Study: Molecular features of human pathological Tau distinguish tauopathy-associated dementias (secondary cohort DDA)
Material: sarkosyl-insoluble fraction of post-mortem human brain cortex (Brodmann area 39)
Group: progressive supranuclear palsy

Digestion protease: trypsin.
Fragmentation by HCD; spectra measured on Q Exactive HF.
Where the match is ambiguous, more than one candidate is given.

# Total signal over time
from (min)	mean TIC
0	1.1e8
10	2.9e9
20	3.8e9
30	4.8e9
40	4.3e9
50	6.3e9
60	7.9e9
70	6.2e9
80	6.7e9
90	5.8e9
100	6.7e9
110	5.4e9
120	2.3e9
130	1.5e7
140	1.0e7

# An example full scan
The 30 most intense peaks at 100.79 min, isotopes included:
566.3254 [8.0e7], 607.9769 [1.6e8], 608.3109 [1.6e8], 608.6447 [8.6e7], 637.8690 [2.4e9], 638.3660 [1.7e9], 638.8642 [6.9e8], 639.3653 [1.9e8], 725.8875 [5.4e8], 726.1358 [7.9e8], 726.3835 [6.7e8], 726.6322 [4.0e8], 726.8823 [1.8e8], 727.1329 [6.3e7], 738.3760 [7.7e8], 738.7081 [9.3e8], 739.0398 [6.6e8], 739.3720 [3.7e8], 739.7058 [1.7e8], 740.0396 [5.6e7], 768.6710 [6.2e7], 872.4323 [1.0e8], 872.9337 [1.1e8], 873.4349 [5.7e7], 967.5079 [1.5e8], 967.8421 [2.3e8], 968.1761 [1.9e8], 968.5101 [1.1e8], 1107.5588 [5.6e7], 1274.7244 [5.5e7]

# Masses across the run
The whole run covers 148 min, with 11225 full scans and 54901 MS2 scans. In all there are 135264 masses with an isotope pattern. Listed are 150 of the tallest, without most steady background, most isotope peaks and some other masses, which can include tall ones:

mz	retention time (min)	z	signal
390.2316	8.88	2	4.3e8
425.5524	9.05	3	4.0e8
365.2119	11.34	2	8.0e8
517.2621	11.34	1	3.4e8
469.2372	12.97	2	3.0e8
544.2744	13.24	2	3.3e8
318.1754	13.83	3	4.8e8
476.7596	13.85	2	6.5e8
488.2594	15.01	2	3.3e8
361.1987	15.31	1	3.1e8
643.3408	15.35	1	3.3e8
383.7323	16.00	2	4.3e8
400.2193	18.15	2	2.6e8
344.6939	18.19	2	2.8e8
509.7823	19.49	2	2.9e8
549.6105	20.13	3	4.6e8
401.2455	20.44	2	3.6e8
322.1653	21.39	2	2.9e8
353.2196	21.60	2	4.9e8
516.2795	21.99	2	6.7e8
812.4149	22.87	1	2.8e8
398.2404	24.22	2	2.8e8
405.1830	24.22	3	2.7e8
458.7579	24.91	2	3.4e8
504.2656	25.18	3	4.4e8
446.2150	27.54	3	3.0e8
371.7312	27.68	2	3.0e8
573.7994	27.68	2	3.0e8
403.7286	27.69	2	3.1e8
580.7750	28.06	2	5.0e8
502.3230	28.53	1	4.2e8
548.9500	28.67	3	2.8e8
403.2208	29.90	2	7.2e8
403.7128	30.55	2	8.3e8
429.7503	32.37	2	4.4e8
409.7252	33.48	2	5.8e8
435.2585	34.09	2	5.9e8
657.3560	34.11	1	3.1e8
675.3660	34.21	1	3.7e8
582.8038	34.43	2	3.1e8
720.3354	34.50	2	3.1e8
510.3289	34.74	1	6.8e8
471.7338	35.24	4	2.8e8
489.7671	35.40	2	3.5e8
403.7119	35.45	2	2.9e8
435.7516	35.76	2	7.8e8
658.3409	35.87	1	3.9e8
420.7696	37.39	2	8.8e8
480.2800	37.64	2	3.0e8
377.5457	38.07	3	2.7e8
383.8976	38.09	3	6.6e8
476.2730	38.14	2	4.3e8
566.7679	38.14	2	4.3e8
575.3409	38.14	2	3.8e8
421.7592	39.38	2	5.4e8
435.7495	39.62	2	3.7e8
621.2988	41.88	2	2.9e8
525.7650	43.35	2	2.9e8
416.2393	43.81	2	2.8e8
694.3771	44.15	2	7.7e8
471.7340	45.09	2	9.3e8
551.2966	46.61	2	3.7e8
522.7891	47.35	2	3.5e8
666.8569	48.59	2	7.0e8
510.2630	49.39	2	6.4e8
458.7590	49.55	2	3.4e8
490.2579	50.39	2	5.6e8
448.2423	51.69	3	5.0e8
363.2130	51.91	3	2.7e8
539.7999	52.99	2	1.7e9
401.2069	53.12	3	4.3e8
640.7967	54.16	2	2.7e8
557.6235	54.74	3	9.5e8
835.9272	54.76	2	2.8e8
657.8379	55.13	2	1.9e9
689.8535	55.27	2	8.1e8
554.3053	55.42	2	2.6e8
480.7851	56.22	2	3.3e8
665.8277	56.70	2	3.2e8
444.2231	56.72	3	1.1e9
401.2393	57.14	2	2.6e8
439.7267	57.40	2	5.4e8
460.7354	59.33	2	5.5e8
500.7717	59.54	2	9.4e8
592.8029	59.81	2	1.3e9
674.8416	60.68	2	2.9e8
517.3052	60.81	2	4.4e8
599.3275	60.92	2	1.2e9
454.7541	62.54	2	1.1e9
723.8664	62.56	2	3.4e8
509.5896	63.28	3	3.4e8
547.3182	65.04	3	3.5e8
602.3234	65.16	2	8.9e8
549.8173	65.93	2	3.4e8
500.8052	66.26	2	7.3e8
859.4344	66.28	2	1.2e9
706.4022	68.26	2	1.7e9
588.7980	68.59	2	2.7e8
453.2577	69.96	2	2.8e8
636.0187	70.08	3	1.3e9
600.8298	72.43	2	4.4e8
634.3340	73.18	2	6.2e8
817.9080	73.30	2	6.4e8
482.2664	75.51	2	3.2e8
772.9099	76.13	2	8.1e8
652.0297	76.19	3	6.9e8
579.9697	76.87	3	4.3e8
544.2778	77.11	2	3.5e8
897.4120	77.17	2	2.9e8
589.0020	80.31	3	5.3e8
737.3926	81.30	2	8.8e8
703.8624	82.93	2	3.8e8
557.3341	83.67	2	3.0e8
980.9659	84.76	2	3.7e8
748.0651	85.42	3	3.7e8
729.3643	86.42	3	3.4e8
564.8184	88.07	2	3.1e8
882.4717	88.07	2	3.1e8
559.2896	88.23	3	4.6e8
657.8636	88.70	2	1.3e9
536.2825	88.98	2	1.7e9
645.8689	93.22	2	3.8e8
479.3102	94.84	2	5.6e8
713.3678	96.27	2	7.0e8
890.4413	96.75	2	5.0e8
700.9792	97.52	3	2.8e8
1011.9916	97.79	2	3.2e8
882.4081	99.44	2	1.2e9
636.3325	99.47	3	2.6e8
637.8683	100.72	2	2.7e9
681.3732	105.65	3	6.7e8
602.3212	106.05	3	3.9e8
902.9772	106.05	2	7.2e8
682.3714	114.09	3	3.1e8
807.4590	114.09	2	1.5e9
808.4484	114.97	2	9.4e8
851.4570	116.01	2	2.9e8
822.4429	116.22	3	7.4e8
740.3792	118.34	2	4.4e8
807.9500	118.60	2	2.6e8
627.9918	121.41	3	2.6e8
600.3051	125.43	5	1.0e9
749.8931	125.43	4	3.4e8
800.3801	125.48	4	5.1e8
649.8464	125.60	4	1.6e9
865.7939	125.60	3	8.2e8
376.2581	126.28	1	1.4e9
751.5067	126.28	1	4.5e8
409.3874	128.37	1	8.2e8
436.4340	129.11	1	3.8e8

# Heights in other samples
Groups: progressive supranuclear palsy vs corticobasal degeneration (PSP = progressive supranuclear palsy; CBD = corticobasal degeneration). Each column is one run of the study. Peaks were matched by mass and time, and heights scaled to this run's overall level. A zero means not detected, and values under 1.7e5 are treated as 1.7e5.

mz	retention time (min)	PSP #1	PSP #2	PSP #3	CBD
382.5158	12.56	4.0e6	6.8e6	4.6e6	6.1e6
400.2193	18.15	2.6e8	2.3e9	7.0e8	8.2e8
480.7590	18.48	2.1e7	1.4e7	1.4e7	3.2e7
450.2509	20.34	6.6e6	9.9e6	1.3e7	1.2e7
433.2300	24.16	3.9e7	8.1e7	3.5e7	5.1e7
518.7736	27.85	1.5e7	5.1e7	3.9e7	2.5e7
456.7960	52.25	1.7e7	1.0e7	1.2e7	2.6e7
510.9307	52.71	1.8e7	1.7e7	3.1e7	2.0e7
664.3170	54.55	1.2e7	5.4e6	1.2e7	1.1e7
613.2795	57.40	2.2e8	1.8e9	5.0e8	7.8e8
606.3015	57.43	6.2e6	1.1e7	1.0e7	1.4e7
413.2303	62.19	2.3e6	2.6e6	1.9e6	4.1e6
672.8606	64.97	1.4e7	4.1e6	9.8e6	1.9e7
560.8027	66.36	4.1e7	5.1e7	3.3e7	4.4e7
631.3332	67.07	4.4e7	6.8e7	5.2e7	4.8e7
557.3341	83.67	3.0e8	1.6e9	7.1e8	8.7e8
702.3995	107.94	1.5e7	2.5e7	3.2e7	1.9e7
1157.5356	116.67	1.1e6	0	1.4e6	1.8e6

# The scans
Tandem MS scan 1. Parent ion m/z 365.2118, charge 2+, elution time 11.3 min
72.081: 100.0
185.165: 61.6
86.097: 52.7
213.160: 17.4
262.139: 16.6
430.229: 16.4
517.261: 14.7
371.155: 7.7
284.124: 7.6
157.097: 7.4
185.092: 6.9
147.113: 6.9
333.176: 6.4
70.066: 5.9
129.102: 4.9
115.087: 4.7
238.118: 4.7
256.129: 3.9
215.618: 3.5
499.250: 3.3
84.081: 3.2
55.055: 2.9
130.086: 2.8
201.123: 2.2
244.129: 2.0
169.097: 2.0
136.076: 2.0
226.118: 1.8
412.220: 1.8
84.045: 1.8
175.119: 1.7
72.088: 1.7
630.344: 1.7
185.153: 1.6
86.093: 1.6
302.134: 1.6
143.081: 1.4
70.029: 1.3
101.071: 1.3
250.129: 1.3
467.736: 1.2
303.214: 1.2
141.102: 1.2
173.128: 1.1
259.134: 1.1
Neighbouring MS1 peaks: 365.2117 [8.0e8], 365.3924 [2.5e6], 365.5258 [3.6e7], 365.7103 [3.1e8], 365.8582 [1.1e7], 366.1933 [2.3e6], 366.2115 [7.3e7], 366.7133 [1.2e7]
First choice: VLSPADK [near certain]
Protein: Hemoglobin subunit alpha (HBA1, P69905) (or a close relative)
Matched peaks:
70.066 → imm P
72.081 → imm V
84.081 → imm K-NH3
86.097 → imm L/I
129.102 → y1-H2O
130.086 → y1-NH3
141.102 → int. PA-CO
147.113 → y1
157.097 → int. SP-CO
169.097 → int. PA
173.128 → int. LS-CO
185.092 → int. SP
185.165 → a2
201.123 → int. LS
213.160 → b2
215.618 → y4++
238.118 → int. SPA-H2O
244.129 → y2-H2O
250.129 → y5-H2O++
256.129 → int. SPA
259.134 → y5++
262.139 → y2
284.124 → int. PAD
333.176 → y3
371.155 → int. SPAD
412.220 → y4-H2O
430.229 → y4
499.250 → y5-H2O
517.261 → y5
630.344 → y6

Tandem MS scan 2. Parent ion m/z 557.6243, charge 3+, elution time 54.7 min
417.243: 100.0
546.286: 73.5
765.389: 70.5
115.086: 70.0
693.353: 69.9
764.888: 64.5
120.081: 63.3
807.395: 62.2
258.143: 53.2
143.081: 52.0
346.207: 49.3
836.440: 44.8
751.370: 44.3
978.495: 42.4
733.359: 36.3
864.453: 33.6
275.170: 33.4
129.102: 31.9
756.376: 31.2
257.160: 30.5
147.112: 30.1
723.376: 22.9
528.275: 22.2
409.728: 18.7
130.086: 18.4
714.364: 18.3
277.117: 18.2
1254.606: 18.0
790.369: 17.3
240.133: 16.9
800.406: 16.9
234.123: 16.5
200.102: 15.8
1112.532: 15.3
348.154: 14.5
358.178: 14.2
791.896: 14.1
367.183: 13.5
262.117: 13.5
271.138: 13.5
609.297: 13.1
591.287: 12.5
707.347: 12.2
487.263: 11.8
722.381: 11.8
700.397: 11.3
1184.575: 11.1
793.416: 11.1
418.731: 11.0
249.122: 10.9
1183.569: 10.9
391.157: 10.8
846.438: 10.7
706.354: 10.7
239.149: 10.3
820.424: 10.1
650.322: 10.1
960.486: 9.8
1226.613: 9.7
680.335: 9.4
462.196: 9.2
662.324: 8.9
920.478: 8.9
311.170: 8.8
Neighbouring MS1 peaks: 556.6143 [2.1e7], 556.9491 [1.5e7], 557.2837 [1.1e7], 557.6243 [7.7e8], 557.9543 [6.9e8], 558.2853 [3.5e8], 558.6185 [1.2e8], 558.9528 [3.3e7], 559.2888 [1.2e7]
First choice: AATSRYTLNFEAAQK [very likely]
Protein: Versican core protein (VCAN, P13611)
Matched peaks:
115.086 → a2
120.081 → imm F
129.102 → y1-H2O
130.086 → y1-NH3
143.081 → b2
147.112 → y1
200.102 → int. AQ
234.123 → int. NF-CO
249.122 → int. FE-CO
257.160 → y2-H2O
258.143 → y2-NH3
262.117 → int. NF
271.138 → int. AAQ
275.170 → y2
277.117 → int. FE
346.207 → y3
348.154 → int. FEA
367.183 → b7-H2O++
391.157 → int. NFE
417.243 → y4
462.196 → int. NFEA
487.263 → b5
528.275 → y5-H2O
546.286 → y5
650.322 → b6
693.353 → y6
714.364 → y12++
723.376 → a7
733.359 → b7-H2O
751.370 → b7
756.376 → y13-NH3++
764.888 → y13++
765.389 → y13++ 13C
790.369 → y7-NH3
791.896 → y14-NH3++
800.406 → y14++
807.395 → y7
846.438 → b8-H2O
864.453 → b8
920.478 → y8
960.486 → b9-H2O
978.495 → b9
1226.613 → a11
1254.606 → b11

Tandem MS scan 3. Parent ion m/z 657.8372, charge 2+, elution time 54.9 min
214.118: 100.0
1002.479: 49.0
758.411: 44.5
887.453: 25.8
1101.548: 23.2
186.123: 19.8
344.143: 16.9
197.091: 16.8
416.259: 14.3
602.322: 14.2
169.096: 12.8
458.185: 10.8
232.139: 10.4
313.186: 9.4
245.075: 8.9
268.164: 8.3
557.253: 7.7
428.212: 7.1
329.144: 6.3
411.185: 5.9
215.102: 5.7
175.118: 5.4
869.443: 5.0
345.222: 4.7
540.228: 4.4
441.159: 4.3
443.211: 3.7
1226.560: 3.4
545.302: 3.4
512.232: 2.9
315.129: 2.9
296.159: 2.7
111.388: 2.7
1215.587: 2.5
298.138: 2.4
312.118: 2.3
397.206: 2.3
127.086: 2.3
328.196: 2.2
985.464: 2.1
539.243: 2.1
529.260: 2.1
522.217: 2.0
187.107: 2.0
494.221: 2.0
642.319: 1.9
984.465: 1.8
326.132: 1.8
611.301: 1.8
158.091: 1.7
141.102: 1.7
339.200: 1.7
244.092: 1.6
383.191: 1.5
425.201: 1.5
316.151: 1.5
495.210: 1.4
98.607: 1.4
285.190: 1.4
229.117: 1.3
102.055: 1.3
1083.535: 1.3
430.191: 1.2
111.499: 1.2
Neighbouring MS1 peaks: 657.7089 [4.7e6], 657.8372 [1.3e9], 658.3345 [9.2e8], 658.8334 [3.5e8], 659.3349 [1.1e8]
First choice: VNVDEVGGEALGR [near certain]
Protein: Hemoglobin subunit beta (HBB, P68871) (or a close relative)
Matched peaks:
102.055 → imm E
158.091 → y1-NH3
175.118 → y1
186.123 → a2
187.107 → int. VD-CO
197.091 → b2-NH3
214.118 → b2
215.102 → int. VD
229.117 → int. EV
232.139 → y2
244.092 → int. GGE
245.075 → int. DE
285.190 → a3
296.159 → b3-NH3
313.186 → b3
315.129 → int. GGEA
326.132 → int. VDE-H2O
328.196 → y3-NH3
329.144 → int. NVD
344.143 → int. VDE
345.222 → y3
411.185 → b4-NH3
416.259 → y4
428.212 → b4
443.211 → int. VDEV
458.185 → int. NVDE
529.260 → a5
539.243 → b5-H2O
540.228 → b5-NH3
545.302 → y5
557.253 → b5
602.322 → y6
642.319 → y7-NH3
758.411 → y8
869.443 → y9-H2O
887.453 → y9
984.465 → y10-H2O
985.464 → y10-H2O 13C
1002.479 → y10
1083.535 → b11
1101.548 → y11
1215.587 → y12

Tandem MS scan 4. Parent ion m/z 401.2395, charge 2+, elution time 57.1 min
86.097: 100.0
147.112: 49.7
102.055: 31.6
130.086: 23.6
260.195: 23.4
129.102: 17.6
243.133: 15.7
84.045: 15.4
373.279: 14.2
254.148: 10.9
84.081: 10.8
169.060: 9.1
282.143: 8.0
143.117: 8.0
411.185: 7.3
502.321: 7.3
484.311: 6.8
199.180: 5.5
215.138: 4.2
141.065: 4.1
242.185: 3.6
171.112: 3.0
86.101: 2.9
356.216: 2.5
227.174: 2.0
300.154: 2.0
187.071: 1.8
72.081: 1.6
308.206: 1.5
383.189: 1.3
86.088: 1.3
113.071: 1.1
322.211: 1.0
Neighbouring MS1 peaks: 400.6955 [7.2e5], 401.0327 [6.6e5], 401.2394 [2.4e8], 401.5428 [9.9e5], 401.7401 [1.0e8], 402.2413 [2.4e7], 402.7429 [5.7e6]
First choice: EGLELLK [near certain]
Protein: Alpha-enolase (ENO1, P06733) (or a close relative)
Matched peaks:
84.045 → imm E-H2O
84.081 → imm K-NH3
86.097 → imm L/I
102.055 → a1
129.102 → y1-H2O
130.086 → y1-NH3
143.117 → int. GL-CO
147.112 → y1
169.060 → b2-H2O
171.112 → int. GL
187.071 → b2
199.180 → int. LL-CO
215.138 → int. LE-CO
227.174 → int. LL
242.185 → y2-H2O
243.133 → int. LE
260.195 → y2
282.143 → b3-H2O
300.154 → b3
308.206 → y5++
356.216 → int. LEL
373.279 → y3
411.185 → b4-H2O
484.311 → y4-H2O
502.321 → y4

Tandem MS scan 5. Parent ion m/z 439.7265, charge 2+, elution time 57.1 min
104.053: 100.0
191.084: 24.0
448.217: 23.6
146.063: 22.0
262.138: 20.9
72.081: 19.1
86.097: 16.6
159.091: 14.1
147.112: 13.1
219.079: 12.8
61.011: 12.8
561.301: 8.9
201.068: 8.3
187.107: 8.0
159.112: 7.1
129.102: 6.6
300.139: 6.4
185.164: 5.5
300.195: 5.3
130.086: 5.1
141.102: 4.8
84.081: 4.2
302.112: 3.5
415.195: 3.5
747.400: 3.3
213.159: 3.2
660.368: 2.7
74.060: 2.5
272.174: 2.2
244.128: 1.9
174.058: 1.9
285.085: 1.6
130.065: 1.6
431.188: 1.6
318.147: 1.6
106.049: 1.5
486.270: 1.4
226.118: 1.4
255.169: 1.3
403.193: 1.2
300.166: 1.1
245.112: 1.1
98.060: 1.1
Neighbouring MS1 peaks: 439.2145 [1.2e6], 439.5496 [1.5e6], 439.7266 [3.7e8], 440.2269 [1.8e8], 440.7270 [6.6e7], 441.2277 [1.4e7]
First choice: MSVIWDK [near certain]
Protein: Dihydropyrimidinase-related protein 2 (DPYSL2, Q16555) (or a close relative)
Matched peaks:
72.081 → imm V
84.081 → imm K-NH3
86.097 → imm L/I
104.053 → imm M
129.102 → y1-H2O
130.086 → y1-NH3
147.112 → y1
159.091 → imm W
159.112 → int. SV-CO
185.164 → int. VI-CO
187.107 → int. SV
191.084 → a2
201.068 → b2-H2O
213.159 → int. VI
219.079 → b2
244.128 → y2-H2O
245.112 → y2-NH3
262.138 → y2
300.139 → b3-H2O
302.112 → int. WD
318.147 → b3
415.195 → int. IWD
431.188 → y3-NH3
448.217 → y3
486.270 → int. SVIW
561.301 → y4
660.368 → y5
747.400 → y6

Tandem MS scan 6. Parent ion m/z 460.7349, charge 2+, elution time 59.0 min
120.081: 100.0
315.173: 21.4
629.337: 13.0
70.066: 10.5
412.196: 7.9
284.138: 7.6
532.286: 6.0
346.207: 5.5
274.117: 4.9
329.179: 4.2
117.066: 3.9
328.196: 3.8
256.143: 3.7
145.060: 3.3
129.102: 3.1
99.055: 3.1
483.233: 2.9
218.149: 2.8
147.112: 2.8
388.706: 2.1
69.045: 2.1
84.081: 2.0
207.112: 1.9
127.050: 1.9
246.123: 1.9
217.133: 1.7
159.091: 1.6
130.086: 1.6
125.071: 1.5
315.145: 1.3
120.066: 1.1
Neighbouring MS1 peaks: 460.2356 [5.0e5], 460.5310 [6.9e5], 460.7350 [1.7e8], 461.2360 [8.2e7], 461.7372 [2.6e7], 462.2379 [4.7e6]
First choice: GSFPWQAK [near certain]
Protein: Haptoglobin (HP, P00738) (or a close relative)
Matched peaks:
70.066 → imm P
84.081 → imm K-NH3
117.066 → a2
120.081 → imm F
127.050 → b2-H2O
129.102 → y1-H2O
130.086 → y1-NH3
145.060 → b2
147.112 → y1
159.091 → imm W
218.149 → y2
256.143 → int. PW-CO
274.117 → b3-H2O
284.138 → int. PW
315.145 → int. WQ
315.173 → y5++
328.196 → y3-H2O
329.179 → y3-NH3
346.207 → y3
388.706 → y6++
412.196 → int. PWQ
483.233 → int. PWQA
532.286 → y4
629.337 → y5

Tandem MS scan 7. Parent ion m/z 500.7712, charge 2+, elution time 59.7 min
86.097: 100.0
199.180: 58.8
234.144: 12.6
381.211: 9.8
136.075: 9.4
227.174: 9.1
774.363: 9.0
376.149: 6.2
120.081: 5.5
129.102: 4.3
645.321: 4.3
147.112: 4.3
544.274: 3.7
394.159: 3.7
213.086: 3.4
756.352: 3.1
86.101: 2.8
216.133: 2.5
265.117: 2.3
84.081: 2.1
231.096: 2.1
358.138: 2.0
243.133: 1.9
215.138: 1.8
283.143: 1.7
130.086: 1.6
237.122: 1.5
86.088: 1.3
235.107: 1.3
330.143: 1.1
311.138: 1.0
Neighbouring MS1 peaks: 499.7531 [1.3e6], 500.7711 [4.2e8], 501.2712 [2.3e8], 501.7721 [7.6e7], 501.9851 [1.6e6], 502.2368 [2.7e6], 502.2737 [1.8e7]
First choice: LIETYFSK [near certain]
Protein: Myelin proteolipid protein (PLP1, P60201)
Matched peaks:
84.081 → imm K-NH3
86.097 → imm L/I
120.081 → imm F
129.102 → y1-H2O
130.086 → y1-NH3
136.075 → imm Y
147.112 → y1
199.180 → a2
213.086 → int. ET-H2O
215.138 → int. IE-CO
216.133 → y2-H2O
227.174 → b2
231.096 → int. ET
234.144 → y2
235.107 → int. FS
237.122 → int. TY-CO
243.133 → int. IE
265.117 → int. TY
283.143 → int. YF-CO
311.138 → int. YF
376.149 → int. ETY-H2O
381.211 → y3
394.159 → int. ETY
544.274 → y4
645.321 → y5
756.352 → y6-H2O
774.363 → y6

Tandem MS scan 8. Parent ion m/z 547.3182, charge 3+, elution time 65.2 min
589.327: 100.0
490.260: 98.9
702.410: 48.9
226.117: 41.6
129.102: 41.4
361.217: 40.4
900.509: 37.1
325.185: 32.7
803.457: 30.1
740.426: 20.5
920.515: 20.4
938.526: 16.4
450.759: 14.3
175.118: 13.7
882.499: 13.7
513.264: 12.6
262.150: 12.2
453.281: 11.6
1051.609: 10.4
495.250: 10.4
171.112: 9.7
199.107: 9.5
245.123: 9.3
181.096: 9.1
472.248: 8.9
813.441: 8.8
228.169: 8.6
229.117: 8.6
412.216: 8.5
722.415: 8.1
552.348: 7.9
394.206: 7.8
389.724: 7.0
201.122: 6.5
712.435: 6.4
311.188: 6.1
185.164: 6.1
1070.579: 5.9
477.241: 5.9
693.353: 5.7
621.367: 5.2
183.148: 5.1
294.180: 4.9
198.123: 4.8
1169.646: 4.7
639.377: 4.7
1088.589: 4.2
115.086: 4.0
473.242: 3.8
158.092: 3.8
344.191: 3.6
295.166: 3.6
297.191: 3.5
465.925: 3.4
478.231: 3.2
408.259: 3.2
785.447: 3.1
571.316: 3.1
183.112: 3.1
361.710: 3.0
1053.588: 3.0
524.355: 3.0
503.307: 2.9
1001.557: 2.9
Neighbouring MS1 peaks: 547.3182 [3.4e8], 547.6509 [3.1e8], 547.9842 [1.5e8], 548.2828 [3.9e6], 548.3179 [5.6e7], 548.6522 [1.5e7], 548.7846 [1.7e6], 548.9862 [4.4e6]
First choice: KVPQVSTPTLVEVSR [near certain]
Protein: Albumin (ALB, P02768)
Matched peaks:
158.092 → y1-NH3
171.112 → int. TP-CO
175.118 → y1
181.096 → int. TP-H2O
198.123 → int. PQ-CO
199.107 → int. TP
201.122 → int. VE-CO
226.117 → int. PQ
228.169 → b2
229.117 → int. VE
245.123 → y2-NH3
262.150 → y2
295.166 → y5++
311.188 → b6-H2O++
325.185 → int. VPQ
344.191 → y3-NH3
361.217 → y3
361.710 → b7-H2O++
412.216 → int. PQVS
450.759 → y8++
453.281 → b4
472.248 → y4-H2O
490.260 → y4
513.264 → int. PQVST
524.355 → a5
552.348 → b5
571.316 → y5-H2O
589.327 → y5
621.367 → b6-H2O
639.377 → b6
702.410 → y6
712.435 → a7
722.415 → b7-H2O
740.426 → b7
785.447 → y7-H2O
803.457 → y7
882.499 → y8-H2O
900.509 → y8
920.515 → b9-H2O
938.526 → b9
1001.557 → y9
1051.609 → b10
1070.579 → y10-H2O
1088.589 → y10
1169.646 → y11-H2O

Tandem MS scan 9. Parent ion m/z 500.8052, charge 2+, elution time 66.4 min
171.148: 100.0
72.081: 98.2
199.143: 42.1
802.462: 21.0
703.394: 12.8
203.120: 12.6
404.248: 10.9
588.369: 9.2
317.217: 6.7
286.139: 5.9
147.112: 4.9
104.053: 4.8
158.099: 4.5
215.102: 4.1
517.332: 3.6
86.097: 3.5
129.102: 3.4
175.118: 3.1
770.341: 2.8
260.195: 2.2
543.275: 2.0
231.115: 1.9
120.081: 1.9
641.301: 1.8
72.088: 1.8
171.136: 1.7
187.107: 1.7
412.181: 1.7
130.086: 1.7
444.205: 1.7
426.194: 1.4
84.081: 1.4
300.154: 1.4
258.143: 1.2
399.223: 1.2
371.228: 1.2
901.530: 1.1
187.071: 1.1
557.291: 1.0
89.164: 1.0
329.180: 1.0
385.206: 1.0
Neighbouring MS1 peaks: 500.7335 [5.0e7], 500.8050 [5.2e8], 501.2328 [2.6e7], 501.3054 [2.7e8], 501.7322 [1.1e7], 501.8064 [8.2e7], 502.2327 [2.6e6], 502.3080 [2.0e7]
First choice: VVVDALSGLK [near certain]
Protein: Creatine kinase U-type, mitochondrial (CKMT1A, P12532)
Matched peaks:
72.081 → imm V
84.081 → imm K-NH3
86.097 → imm L/I
129.102 → y1-H2O
130.086 → y1-NH3
147.112 → y1
171.148 → a2
187.071 → int. DA
187.107 → int. VD-CO
199.143 → b2
215.102 → int. VD
258.143 → int. LSG
260.195 → y2
286.139 → int. VDA
300.154 → int. DAL
317.217 → y3
329.180 → int. ALSG
371.228 → int. LSGL
385.206 → int. VVDA
399.223 → int. VDAL
404.248 → y4
517.332 → y5
588.369 → y6
703.394 → y7
802.462 → y8
901.530 → y9

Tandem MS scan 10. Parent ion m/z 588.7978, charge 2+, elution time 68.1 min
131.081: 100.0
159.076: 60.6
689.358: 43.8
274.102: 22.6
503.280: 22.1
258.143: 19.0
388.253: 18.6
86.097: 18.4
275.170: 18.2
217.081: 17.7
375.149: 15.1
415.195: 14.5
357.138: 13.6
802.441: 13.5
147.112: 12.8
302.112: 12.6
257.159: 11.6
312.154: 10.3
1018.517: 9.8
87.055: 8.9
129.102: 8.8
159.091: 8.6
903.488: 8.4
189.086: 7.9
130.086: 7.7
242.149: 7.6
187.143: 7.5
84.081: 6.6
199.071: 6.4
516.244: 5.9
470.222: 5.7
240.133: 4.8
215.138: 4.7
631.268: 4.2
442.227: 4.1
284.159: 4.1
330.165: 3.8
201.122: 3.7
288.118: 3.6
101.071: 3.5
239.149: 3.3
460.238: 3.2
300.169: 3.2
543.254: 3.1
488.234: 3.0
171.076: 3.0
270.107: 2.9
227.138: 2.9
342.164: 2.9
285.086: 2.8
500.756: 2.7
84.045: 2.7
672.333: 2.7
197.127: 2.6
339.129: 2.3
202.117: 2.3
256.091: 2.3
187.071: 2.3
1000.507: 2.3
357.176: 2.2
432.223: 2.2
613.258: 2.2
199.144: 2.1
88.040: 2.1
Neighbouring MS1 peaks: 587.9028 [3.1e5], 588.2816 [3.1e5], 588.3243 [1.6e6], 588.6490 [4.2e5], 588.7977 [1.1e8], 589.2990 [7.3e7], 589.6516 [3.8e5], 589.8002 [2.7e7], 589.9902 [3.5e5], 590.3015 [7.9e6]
First choice: SADTLWDIQK [near certain]
Protein: L-lactate dehydrogenase B chain (LDHB, P07195)
Matched peaks:
84.045 → imm Q-NH3
84.081 → imm K-NH3
86.097 → imm L/I
88.040 → imm D
101.071 → imm Q
129.102 → y1-H2O
130.086 → y1-NH3
131.081 → a2
147.112 → y1
159.076 → b2
159.091 → imm W
187.071 → int. AD
187.143 → int. TL-CO
189.086 → int. DT-CO
197.127 → int. TL-H2O
199.071 → int. DT-H2O
215.138 → int. TL
217.081 → int. DT
242.149 → int. IQ
256.091 → b3-H2O
257.159 → y2-H2O
258.143 → y2-NH3
270.107 → int. ADT-H2O
274.102 → b3
275.170 → y2
288.118 → int. ADT
300.169 → int. LW
302.112 → int. WD
312.154 → int. DTL-H2O
330.165 → int. DTL
357.138 → b4-H2O
357.176 → int. DIQ
375.149 → b4
388.253 → y3
415.195 → int. LWD
460.238 → a5
470.222 → b5-H2O
488.234 → b5
500.756 → y8-H2O++
503.280 → y4
516.244 → int. DTLW
543.254 → int. WDIQ
672.333 → y5-NH3
689.358 → y5
802.441 → y6
903.488 → y7
1000.507 → y8-H2O
1018.517 → y8

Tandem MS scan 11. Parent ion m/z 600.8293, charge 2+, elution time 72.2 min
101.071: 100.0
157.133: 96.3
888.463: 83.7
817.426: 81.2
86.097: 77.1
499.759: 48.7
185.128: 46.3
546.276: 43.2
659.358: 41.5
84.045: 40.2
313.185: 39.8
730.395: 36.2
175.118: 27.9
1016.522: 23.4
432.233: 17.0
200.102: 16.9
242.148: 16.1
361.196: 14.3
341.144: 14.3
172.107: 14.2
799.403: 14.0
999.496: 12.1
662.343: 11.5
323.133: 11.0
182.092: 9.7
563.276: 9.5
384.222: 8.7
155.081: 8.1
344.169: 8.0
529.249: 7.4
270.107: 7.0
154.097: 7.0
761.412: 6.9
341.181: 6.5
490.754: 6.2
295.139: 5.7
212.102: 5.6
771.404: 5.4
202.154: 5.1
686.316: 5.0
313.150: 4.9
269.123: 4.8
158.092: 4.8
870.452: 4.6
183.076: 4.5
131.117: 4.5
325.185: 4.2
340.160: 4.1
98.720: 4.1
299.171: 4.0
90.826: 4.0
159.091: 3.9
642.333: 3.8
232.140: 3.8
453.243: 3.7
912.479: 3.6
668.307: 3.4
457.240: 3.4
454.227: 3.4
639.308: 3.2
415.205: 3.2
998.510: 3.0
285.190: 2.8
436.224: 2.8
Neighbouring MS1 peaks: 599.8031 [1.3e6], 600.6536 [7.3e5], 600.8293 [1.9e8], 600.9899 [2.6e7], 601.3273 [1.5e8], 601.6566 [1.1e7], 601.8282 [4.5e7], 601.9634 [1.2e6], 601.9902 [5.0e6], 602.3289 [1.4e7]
First choice: ALQASALNAWR [near certain]
Protein: Fructose-bisphosphate aldolase C (ALDOC, P09972)
Matched peaks:
84.045 → imm Q-NH3
86.097 → imm L/I
101.071 → imm Q
157.133 → a2
158.092 → y1-NH3
159.091 → imm W
172.107 → int. QA-CO
175.118 → y1
185.128 → b2
200.102 → int. QA
242.148 → int. LQ
285.190 → a3
299.171 → int. ALN
313.185 → b3
344.169 → y2-NH3
361.196 → y2
384.222 → b4
415.205 → y3-NH3
432.233 → y3
436.224 → y8-NH3++
453.243 → b5-H2O
454.227 → b5-NH3
499.759 → y9-H2O++
529.249 → y4-NH3
546.276 → y4
642.333 → y5-NH3
659.358 → y5
730.395 → y6
817.426 → y7
870.452 → y8-H2O
888.463 → y8
998.510 → y9-H2O
999.496 → y9-NH3
1016.522 → y9
Probable second peptide in the scan: NRPSSGSLIQVVTTEGR [z=3] - y2 232.140, y5 563.276, y6 662.343, b7 686.316, y7 761.412, b8 799.403, b9 912.479

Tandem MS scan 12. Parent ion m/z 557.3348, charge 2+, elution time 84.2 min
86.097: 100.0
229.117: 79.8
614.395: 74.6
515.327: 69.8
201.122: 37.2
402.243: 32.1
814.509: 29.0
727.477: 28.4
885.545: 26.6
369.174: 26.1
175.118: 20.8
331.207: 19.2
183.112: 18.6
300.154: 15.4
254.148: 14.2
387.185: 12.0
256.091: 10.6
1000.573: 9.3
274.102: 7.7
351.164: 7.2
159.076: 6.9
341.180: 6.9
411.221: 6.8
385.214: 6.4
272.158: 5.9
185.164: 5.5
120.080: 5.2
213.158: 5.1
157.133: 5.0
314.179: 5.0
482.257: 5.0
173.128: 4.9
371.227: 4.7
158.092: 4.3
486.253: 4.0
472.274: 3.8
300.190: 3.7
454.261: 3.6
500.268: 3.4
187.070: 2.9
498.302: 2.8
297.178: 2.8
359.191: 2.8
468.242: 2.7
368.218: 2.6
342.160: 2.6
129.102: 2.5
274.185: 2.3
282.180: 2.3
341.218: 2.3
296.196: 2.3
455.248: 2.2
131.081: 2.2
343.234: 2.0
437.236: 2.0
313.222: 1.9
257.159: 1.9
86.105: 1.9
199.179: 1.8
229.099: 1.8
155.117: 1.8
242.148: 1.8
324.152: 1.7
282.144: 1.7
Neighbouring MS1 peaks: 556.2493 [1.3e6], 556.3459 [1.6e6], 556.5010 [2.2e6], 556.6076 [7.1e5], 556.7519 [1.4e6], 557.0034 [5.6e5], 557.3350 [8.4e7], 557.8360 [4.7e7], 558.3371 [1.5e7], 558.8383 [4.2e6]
First choice: LDASLVIAGVR [near certain]
Protein: Hyaluronan and proteoglycan link protein 2 (HAPLN2, Q9GZV7)
Matched peaks:
86.097 → imm L/I
131.081 → int. AS-CO
158.092 → y1-NH3
159.076 → int. AS
175.118 → y1
185.164 → int. LV-CO
187.070 → int. DA
201.122 → a2
213.158 → int. LV
229.117 → b2
242.148 → int. IAG
256.091 → int. DAS-H2O
257.159 → y2-NH3
272.158 → a3
274.102 → int. DAS
274.185 → y2
282.144 → b3-H2O
282.180 → int. SLV-H2O
300.154 → b3
300.190 → int. SLV
314.179 → y3-NH3
331.207 → y3
341.218 → int. VIAG
359.191 → a4
369.174 → b4-H2O
371.227 → int. ASLV
385.214 → y4-NH3
387.185 → b4
402.243 → y4
472.274 → a5
482.257 → b5-H2O
498.302 → y5-NH3
500.268 → b5
515.327 → y5
614.395 → y6
727.477 → y7
814.509 → y8
885.545 → y9
1000.573 → y10

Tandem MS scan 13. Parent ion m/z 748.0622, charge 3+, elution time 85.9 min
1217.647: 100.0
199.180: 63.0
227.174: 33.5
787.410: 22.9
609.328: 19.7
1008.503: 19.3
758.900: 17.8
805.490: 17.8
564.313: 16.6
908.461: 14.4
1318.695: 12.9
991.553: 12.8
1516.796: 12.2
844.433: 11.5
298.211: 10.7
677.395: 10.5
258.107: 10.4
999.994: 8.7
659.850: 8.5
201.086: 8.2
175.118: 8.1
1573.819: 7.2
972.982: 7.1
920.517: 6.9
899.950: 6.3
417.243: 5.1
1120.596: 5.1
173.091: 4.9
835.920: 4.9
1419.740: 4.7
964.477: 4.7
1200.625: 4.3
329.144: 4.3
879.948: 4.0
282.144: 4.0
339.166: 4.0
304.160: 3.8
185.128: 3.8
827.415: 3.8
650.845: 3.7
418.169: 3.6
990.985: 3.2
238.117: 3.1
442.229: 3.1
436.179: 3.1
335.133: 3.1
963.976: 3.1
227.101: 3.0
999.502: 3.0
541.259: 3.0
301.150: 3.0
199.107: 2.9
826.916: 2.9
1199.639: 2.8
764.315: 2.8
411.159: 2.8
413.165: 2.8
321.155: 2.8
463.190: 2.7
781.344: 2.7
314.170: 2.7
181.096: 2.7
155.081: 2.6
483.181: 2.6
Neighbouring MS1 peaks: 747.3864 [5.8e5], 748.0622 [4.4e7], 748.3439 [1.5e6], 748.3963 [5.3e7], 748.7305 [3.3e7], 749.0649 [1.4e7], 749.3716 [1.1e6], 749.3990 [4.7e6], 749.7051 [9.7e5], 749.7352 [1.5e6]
First choice: IIAEGANGPTTPEADKIFLER [near certain]
Protein: Glutamate dehydrogenase 1, mitochondrial (GLUD1, P00367) (or a close relative)
Matched peaks:
155.081 → int. GP
173.091 → int. AE-CO
175.118 → y1
181.096 → int. PT-H2O
185.128 → int. IA
199.107 → int. PT
199.180 → a2
201.086 → int. AE
227.101 → int. PE
227.174 → b2
258.107 → int. AEG
298.211 → b3
304.160 → y2
314.170 → int. IAE
329.144 → int. AEGA
413.165 → int. PEAD
417.243 → y3
541.259 → int. PEADK
564.313 → y4
609.328 → y10++
650.845 → y11-H2O++
659.850 → y11++
677.395 → y5
758.900 → y13++
787.410 → y14++
805.490 → y6
835.920 → y15-NH3++
844.433 → y15++
879.948 → y16++
899.950 → y17-NH3++
908.461 → y17++
920.517 → y7
963.976 → y18-H2O++
964.477 → y18-NH3++
972.982 → y18++
991.553 → y8
999.502 → y19-H2O++
999.994 → y19-NH3++
1008.503 → y19++
1120.596 → y9
1199.639 → y10-H2O
1200.625 → y10-NH3
1217.647 → y10
1318.695 → y11
1419.740 → y12
1516.796 → y13
1573.819 → y14

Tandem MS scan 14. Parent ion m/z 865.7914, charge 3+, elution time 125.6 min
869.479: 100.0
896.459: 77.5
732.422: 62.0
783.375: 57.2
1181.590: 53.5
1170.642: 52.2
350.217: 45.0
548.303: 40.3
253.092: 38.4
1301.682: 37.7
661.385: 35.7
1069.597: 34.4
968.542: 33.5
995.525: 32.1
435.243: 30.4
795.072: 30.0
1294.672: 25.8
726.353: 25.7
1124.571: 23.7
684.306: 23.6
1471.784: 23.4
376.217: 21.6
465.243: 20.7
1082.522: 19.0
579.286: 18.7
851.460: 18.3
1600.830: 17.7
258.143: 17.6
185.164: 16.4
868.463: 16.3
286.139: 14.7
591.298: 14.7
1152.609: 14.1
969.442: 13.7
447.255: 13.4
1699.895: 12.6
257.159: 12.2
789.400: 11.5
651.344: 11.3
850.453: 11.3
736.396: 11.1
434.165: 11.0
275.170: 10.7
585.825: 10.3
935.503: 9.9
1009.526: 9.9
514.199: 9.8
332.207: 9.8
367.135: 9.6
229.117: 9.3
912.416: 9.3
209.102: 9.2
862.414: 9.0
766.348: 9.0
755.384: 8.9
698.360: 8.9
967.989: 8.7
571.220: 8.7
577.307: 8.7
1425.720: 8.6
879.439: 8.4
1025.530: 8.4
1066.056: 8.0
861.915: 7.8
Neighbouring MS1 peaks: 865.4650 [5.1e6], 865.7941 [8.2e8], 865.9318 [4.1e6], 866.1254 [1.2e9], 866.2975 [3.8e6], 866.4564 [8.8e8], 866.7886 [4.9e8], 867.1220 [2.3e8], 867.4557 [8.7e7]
First choice: VIHDNFGIVEGLMTTVHAITATQK [near certain]
Protein: Glyceraldehyde-3-phosphate dehydrogenase (GAPDH, P04406)
Matched peaks:
185.164 → a2
209.102 → int. HA
229.117 → int. VE
253.092 → int. HD
257.159 → y2-H2O
258.143 → y2-NH3
275.170 → y2
286.139 → int. VEG
332.207 → b3-H2O
350.217 → b3
367.135 → int. HDN
376.217 → y3
434.165 → int. DNFG
435.243 → y8++
447.255 → y4
465.243 → b4
514.199 → int. HDNF
548.303 → y5
577.307 → y11-NH3++
579.286 → b5
585.825 → y11++
591.298 → b11++
651.344 → y12++
661.385 → y6
698.360 → a6
726.353 → b6
732.422 → y7
736.396 → y14++
755.384 → a7
766.348 → b7-NH3
783.375 → b7
795.072 → y22+++
850.453 → y16++
868.463 → a8
869.479 → y8
879.439 → b8-NH3
896.459 → b8
935.503 → y18++
967.989 → b18++
968.542 → y9
995.525 → b9
1066.056 → y20++
1069.597 → y10
1124.571 → b10
1170.642 → y11
1181.590 → b11
1294.672 → b12
1301.682 → y12
1425.720 → b13
1471.784 → y14
1600.830 → y15
1699.895 → y16

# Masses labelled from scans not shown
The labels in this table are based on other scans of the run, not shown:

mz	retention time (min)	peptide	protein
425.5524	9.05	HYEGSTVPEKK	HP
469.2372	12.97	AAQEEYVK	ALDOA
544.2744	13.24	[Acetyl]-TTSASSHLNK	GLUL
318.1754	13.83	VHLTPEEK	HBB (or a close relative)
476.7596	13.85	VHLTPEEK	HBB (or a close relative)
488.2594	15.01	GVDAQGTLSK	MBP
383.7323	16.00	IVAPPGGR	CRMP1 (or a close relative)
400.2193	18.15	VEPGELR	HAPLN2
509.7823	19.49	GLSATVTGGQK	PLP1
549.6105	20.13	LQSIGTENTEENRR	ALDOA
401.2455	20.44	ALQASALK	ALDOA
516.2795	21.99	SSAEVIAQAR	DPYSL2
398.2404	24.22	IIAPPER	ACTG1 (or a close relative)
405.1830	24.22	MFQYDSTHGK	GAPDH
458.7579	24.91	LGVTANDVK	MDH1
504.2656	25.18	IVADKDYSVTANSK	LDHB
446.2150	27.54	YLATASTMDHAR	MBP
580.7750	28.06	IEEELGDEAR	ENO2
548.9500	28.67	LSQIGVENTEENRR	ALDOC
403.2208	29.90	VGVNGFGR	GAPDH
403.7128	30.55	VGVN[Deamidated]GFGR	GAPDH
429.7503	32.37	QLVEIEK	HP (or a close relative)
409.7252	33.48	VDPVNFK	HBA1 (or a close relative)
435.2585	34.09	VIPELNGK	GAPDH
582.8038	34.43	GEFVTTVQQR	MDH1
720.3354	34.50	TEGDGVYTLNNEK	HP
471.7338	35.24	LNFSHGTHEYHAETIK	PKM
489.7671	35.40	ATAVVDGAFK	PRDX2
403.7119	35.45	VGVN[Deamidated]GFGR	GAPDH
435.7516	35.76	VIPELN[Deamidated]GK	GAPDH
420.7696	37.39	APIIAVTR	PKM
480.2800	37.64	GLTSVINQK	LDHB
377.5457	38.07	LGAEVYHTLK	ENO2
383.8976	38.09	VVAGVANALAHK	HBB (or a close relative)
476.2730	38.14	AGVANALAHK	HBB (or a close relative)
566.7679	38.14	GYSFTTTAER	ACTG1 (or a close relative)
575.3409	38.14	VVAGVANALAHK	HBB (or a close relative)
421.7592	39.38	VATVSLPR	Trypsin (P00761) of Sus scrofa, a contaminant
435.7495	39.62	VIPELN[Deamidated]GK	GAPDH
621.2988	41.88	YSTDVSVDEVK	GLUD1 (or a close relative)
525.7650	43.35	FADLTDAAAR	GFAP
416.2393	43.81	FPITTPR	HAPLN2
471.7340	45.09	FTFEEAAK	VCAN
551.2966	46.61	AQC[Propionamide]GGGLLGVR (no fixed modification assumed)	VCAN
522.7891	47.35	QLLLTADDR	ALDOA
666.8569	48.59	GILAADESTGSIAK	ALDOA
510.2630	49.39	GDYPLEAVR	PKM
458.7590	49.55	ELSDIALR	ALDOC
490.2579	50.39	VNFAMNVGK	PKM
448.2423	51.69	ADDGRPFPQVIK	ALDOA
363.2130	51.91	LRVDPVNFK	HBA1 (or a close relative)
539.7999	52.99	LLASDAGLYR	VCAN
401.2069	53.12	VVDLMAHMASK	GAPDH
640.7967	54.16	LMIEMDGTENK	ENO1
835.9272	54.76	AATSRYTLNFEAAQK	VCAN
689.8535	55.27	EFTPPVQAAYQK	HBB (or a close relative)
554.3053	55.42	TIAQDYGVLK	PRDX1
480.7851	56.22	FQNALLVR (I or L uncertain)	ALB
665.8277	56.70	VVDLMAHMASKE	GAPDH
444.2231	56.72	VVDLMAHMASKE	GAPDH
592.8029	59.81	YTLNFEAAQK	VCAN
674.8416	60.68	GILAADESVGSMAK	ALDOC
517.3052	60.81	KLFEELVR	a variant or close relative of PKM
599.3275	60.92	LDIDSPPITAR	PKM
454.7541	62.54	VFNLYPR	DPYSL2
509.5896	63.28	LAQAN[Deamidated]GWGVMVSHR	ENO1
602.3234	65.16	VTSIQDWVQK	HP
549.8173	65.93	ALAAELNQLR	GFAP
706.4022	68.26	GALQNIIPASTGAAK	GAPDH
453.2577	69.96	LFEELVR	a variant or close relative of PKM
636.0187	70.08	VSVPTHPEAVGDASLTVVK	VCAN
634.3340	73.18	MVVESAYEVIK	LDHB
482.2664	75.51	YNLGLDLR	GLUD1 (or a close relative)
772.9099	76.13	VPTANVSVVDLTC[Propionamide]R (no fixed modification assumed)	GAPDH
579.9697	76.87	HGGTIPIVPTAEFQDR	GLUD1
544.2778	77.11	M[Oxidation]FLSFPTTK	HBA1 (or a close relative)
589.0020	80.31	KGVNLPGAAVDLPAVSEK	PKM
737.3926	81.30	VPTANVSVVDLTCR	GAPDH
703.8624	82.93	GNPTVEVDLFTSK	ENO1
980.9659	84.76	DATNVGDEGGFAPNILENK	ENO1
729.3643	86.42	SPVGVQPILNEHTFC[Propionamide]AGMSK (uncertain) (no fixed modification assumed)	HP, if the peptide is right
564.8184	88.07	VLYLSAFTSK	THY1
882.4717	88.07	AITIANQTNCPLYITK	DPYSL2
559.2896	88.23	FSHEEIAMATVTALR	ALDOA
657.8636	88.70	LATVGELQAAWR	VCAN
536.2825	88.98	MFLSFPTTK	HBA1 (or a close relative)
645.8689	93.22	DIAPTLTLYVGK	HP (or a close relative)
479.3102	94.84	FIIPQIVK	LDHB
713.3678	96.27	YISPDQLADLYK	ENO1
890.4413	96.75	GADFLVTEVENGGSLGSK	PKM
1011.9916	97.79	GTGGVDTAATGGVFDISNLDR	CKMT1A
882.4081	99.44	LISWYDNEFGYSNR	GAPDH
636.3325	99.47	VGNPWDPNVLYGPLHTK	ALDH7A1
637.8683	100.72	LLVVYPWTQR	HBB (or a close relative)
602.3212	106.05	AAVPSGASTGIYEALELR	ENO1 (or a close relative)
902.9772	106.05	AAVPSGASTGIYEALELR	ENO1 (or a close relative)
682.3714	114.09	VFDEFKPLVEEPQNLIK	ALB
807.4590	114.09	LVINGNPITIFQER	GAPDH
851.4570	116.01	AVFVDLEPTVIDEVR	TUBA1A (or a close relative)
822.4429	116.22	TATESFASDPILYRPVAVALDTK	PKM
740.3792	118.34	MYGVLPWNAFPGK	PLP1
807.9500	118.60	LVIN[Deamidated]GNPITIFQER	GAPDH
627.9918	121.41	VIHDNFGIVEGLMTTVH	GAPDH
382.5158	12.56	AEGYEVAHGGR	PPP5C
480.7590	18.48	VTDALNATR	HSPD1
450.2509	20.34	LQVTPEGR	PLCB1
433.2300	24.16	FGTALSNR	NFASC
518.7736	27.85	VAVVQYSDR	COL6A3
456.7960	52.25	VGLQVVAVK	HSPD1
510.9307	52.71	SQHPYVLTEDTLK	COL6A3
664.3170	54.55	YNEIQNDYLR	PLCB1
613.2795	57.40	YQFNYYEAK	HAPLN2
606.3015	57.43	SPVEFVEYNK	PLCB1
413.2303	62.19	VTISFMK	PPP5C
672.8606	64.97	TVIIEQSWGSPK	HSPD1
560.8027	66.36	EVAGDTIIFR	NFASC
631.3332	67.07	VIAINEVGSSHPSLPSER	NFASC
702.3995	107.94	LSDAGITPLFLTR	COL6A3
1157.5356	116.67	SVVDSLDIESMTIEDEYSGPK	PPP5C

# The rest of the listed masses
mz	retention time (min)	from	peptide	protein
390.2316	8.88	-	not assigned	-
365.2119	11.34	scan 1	VLSPADK	HBA1 (or a close relative)
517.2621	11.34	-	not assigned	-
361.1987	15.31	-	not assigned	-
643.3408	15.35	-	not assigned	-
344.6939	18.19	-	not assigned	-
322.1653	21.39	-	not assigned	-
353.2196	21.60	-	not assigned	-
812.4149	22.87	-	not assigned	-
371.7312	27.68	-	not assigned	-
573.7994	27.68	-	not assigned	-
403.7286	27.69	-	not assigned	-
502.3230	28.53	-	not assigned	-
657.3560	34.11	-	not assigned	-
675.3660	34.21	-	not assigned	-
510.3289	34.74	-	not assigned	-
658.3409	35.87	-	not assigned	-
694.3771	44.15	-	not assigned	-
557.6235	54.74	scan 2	AATSRYTLNFEAAQK	VCAN
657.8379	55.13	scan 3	VNVDEVGGEALGR	HBB (or a close relative)
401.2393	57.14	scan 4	EGLELLK	ENO1 (or a close relative)
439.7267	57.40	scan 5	MSVIWDK	DPYSL2 (or a close relative)
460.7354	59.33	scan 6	GSFPWQAK	HP (or a close relative)
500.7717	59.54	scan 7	LIETYFSK	PLP1
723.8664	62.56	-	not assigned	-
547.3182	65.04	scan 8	KVPQVSTPTLVEVSR	ALB
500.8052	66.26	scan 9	VVVDALSGLK	CKMT1A
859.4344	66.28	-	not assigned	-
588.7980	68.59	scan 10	SADTLWDIQK	LDHB
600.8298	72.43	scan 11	ALQASALNAWR	ALDOC
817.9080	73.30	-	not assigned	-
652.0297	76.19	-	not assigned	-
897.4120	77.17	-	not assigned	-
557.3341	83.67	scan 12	LDASLVIAGVR	HAPLN2
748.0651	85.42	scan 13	IIAEGANGPTTPEADKIFLER	GLUD1 (or a close relative)
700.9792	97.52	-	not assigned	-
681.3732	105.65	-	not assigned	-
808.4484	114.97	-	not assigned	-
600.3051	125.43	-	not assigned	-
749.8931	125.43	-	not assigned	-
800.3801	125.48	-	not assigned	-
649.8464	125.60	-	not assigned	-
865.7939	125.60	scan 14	VIHDNFGIVEGLMTTVHAITATQK	GAPDH
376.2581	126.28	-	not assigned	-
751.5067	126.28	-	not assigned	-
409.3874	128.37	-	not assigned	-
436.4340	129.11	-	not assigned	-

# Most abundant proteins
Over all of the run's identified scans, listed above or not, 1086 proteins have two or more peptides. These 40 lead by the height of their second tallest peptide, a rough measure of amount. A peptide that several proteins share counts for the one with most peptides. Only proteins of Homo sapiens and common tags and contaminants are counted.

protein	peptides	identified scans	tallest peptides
Hemoglobin subunit beta (HBB, P68871)	18	312	2.7e9 1.9e9 1.4e9
Glyceraldehyde-3-phosphate dehydrogenase (GAPDH, P04406)	57	822	1.7e9 1.7e9 1.5e9
Versican core protein (VCAN, P13611)	52	512	1.7e9 1.3e9 1.3e9
Dihydropyrimidinase-related protein 1 (CRMP1, Q14194)	40	223	1.3e9 1.3e9 7.0e8
Dihydropyrimidinase-related protein 2 (DPYSL2, Q16555)	34	669	1.3e9 1.2e9 1.1e9
Hemoglobin subunit alpha (HBA1, P69905)	26	342	1.7e9 9.3e8 8.0e8
Pyruvate kinase PKM (PKM, P14618)	56	538	1.2e9 8.8e8 8.4e8
Alpha-enolase (ENO1, P06733)	40	359	7.2e8 7.0e8 6.0e8
Fructose-bisphosphate aldolase A (ALDOA, P04075)	41	279	1.3e9 7.0e8 5.0e8
L-lactate dehydrogenase B chain (LDHB, P07195)	20	167	7.0e8 6.2e8 5.6e8
Haptoglobin (HP, P00738)	32	309	8.9e8 5.5e8 4.4e8
Myelin proteolipid protein (PLP1, P60201)	7	64	9.4e8 4.4e8 2.9e8
Glutamate dehydrogenase 1, mitochondrial (GLUD1, P00367)	41	313	4.3e8 3.7e8 3.4e8
Albumin (ALB, P02768)	37	220	6.0e8 3.5e8 3.3e8
Fructose-bisphosphate aldolase C (ALDOC, P09972)	31	168	4.4e8 3.4e8 3.0e8
Malate dehydrogenase, cytoplasmic (MDH1, P40925)	21	126	3.6e8 3.4e8 3.1e8
Myelin basic protein (MBP, P02686)	17	112	3.7e8 3.3e8 3.0e8
Actin, cytoplasmic 2 (ACTG1, P63261) (or a close relative)	24	183	4.3e8 3.2e8 3.0e8
Creatine kinase U-type, mitochondrial (CKMT1A, P12532)	22	112	7.3e8 3.2e8 1.9e8
Glial fibrillary acidic protein (GFAP, P14136)	43	151	3.4e8 2.9e8 2.1e8
Tubulin alpha-1A chain (TUBA1A, Q71U36) (or a close relative)	23	132	3.0e8 2.9e8 2.6e8
Hyaluronan and proteoglycan link protein 2 (HAPLN2, Q9GZV7)	24	164	3.0e8 2.8e8 2.6e8
Gamma-enolase (ENO2, P09104)	24	222	5.0e8 2.7e8 2.5e8
Peroxiredoxin-1 (PRDX1, Q06830)	14	68	2.7e8 2.6e8 1.5e8
Transketolase (TKT, P29401)	32	153	2.4e8 2.4e8 1.5e8
Glutamine synthetase (GLUL, P15104)	21	108	3.3e8 2.3e8 1.7e8
Heat shock cognate 71 kDa protein (HSPA8, P11142)	41	179	2.6e8 2.1e8 1.6e8
Proteasome subunit alpha type-6 (PSMA6, P60900)	15	70	2.4e8 2.1e8 1.3e8
Alpha-synuclein (SNCA, P37840)	14	68	2.4e8 2.1e8 1.4e8
Immunoglobulin heavy constant mu (IGHM, P01871)	18	138	2.0e8 2.0e8 1.5e8
Brevican core protein (BCAN, Q96GW7)	32	117	2.5e8 2.0e8 1.3e8
Aldehyde dehydrogenase, mitochondrial (ALDH2, P05091)	23	103	2.1e8 2.0e8 1.7e8
4-trimethylaminobutyraldehyde dehydrogenase (ALDH9A1, P49189)	25	90	2.2e8 2.0e8 1.6e8
Triosephosphate isomerase (TPI1, P60174)	19	126	2.5e8 1.9e8 1.8e8
Aspartate aminotransferase, cytoplasmic (GOT1, P17174)	26	108	2.3e8 1.9e8 1.7e8
Aspartate aminotransferase, mitochondrial (GOT2, P00505)	24	73	6.0e8 1.9e8 1.3e8
Tenascin-R (TNR, Q92752)	42	187	1.9e8 1.8e8 1.7e8
Alpha-aminoadipic semialdehyde dehydrogenase (ALDH7A1, P49419)	35	185	2.6e8 1.8e8 1.5e8
Dihydropyrimidinase-related protein 3 (DPYSL3, Q14195)	32	147	2.3e8 1.8e8 1.5e8
Brain acid soluble protein 1 (BASP1, P80723)	23	89	1.9e8 1.8e8 1.7e8

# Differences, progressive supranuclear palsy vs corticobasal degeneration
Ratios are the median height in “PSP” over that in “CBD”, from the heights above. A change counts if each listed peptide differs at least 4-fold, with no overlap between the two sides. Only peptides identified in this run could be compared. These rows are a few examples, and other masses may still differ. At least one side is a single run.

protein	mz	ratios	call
Collagen alpha-3(VI) chain (COL6A3, P12111)	510.9307, 518.7736, 702.3995	0.9, 1.6, 1.3	no clear difference
Neurofascin (NFASC, O94856)	631.3332, 560.8027, 433.2300	1.1, 0.93, 0.76	no clear difference
1-phosphatidylinositol 4,5-bisphosphate phosphodiesterase beta-1 (PLCB1, Q9NQ66)	664.3170, 450.2509, 606.3015	1.1, 0.82, 0.71	no clear difference
Hyaluronan and proteoglycan link protein 2 (HAPLN2, Q9GZV7)	557.3341, 400.2193, 613.2795	0.82, 0.85, 0.64	no clear difference
Serine/threonine-protein phosphatase 5 (PPP5C, P53041)	382.5158, 413.2303, 1157.5356	0.75, 0.56, 0.61	no clear difference
60 kDa heat shock protein, mitochondrial (HSPD1, P10809)	480.7590, 456.7960, 672.8606	0.44, 0.46, 0.52	no clear difference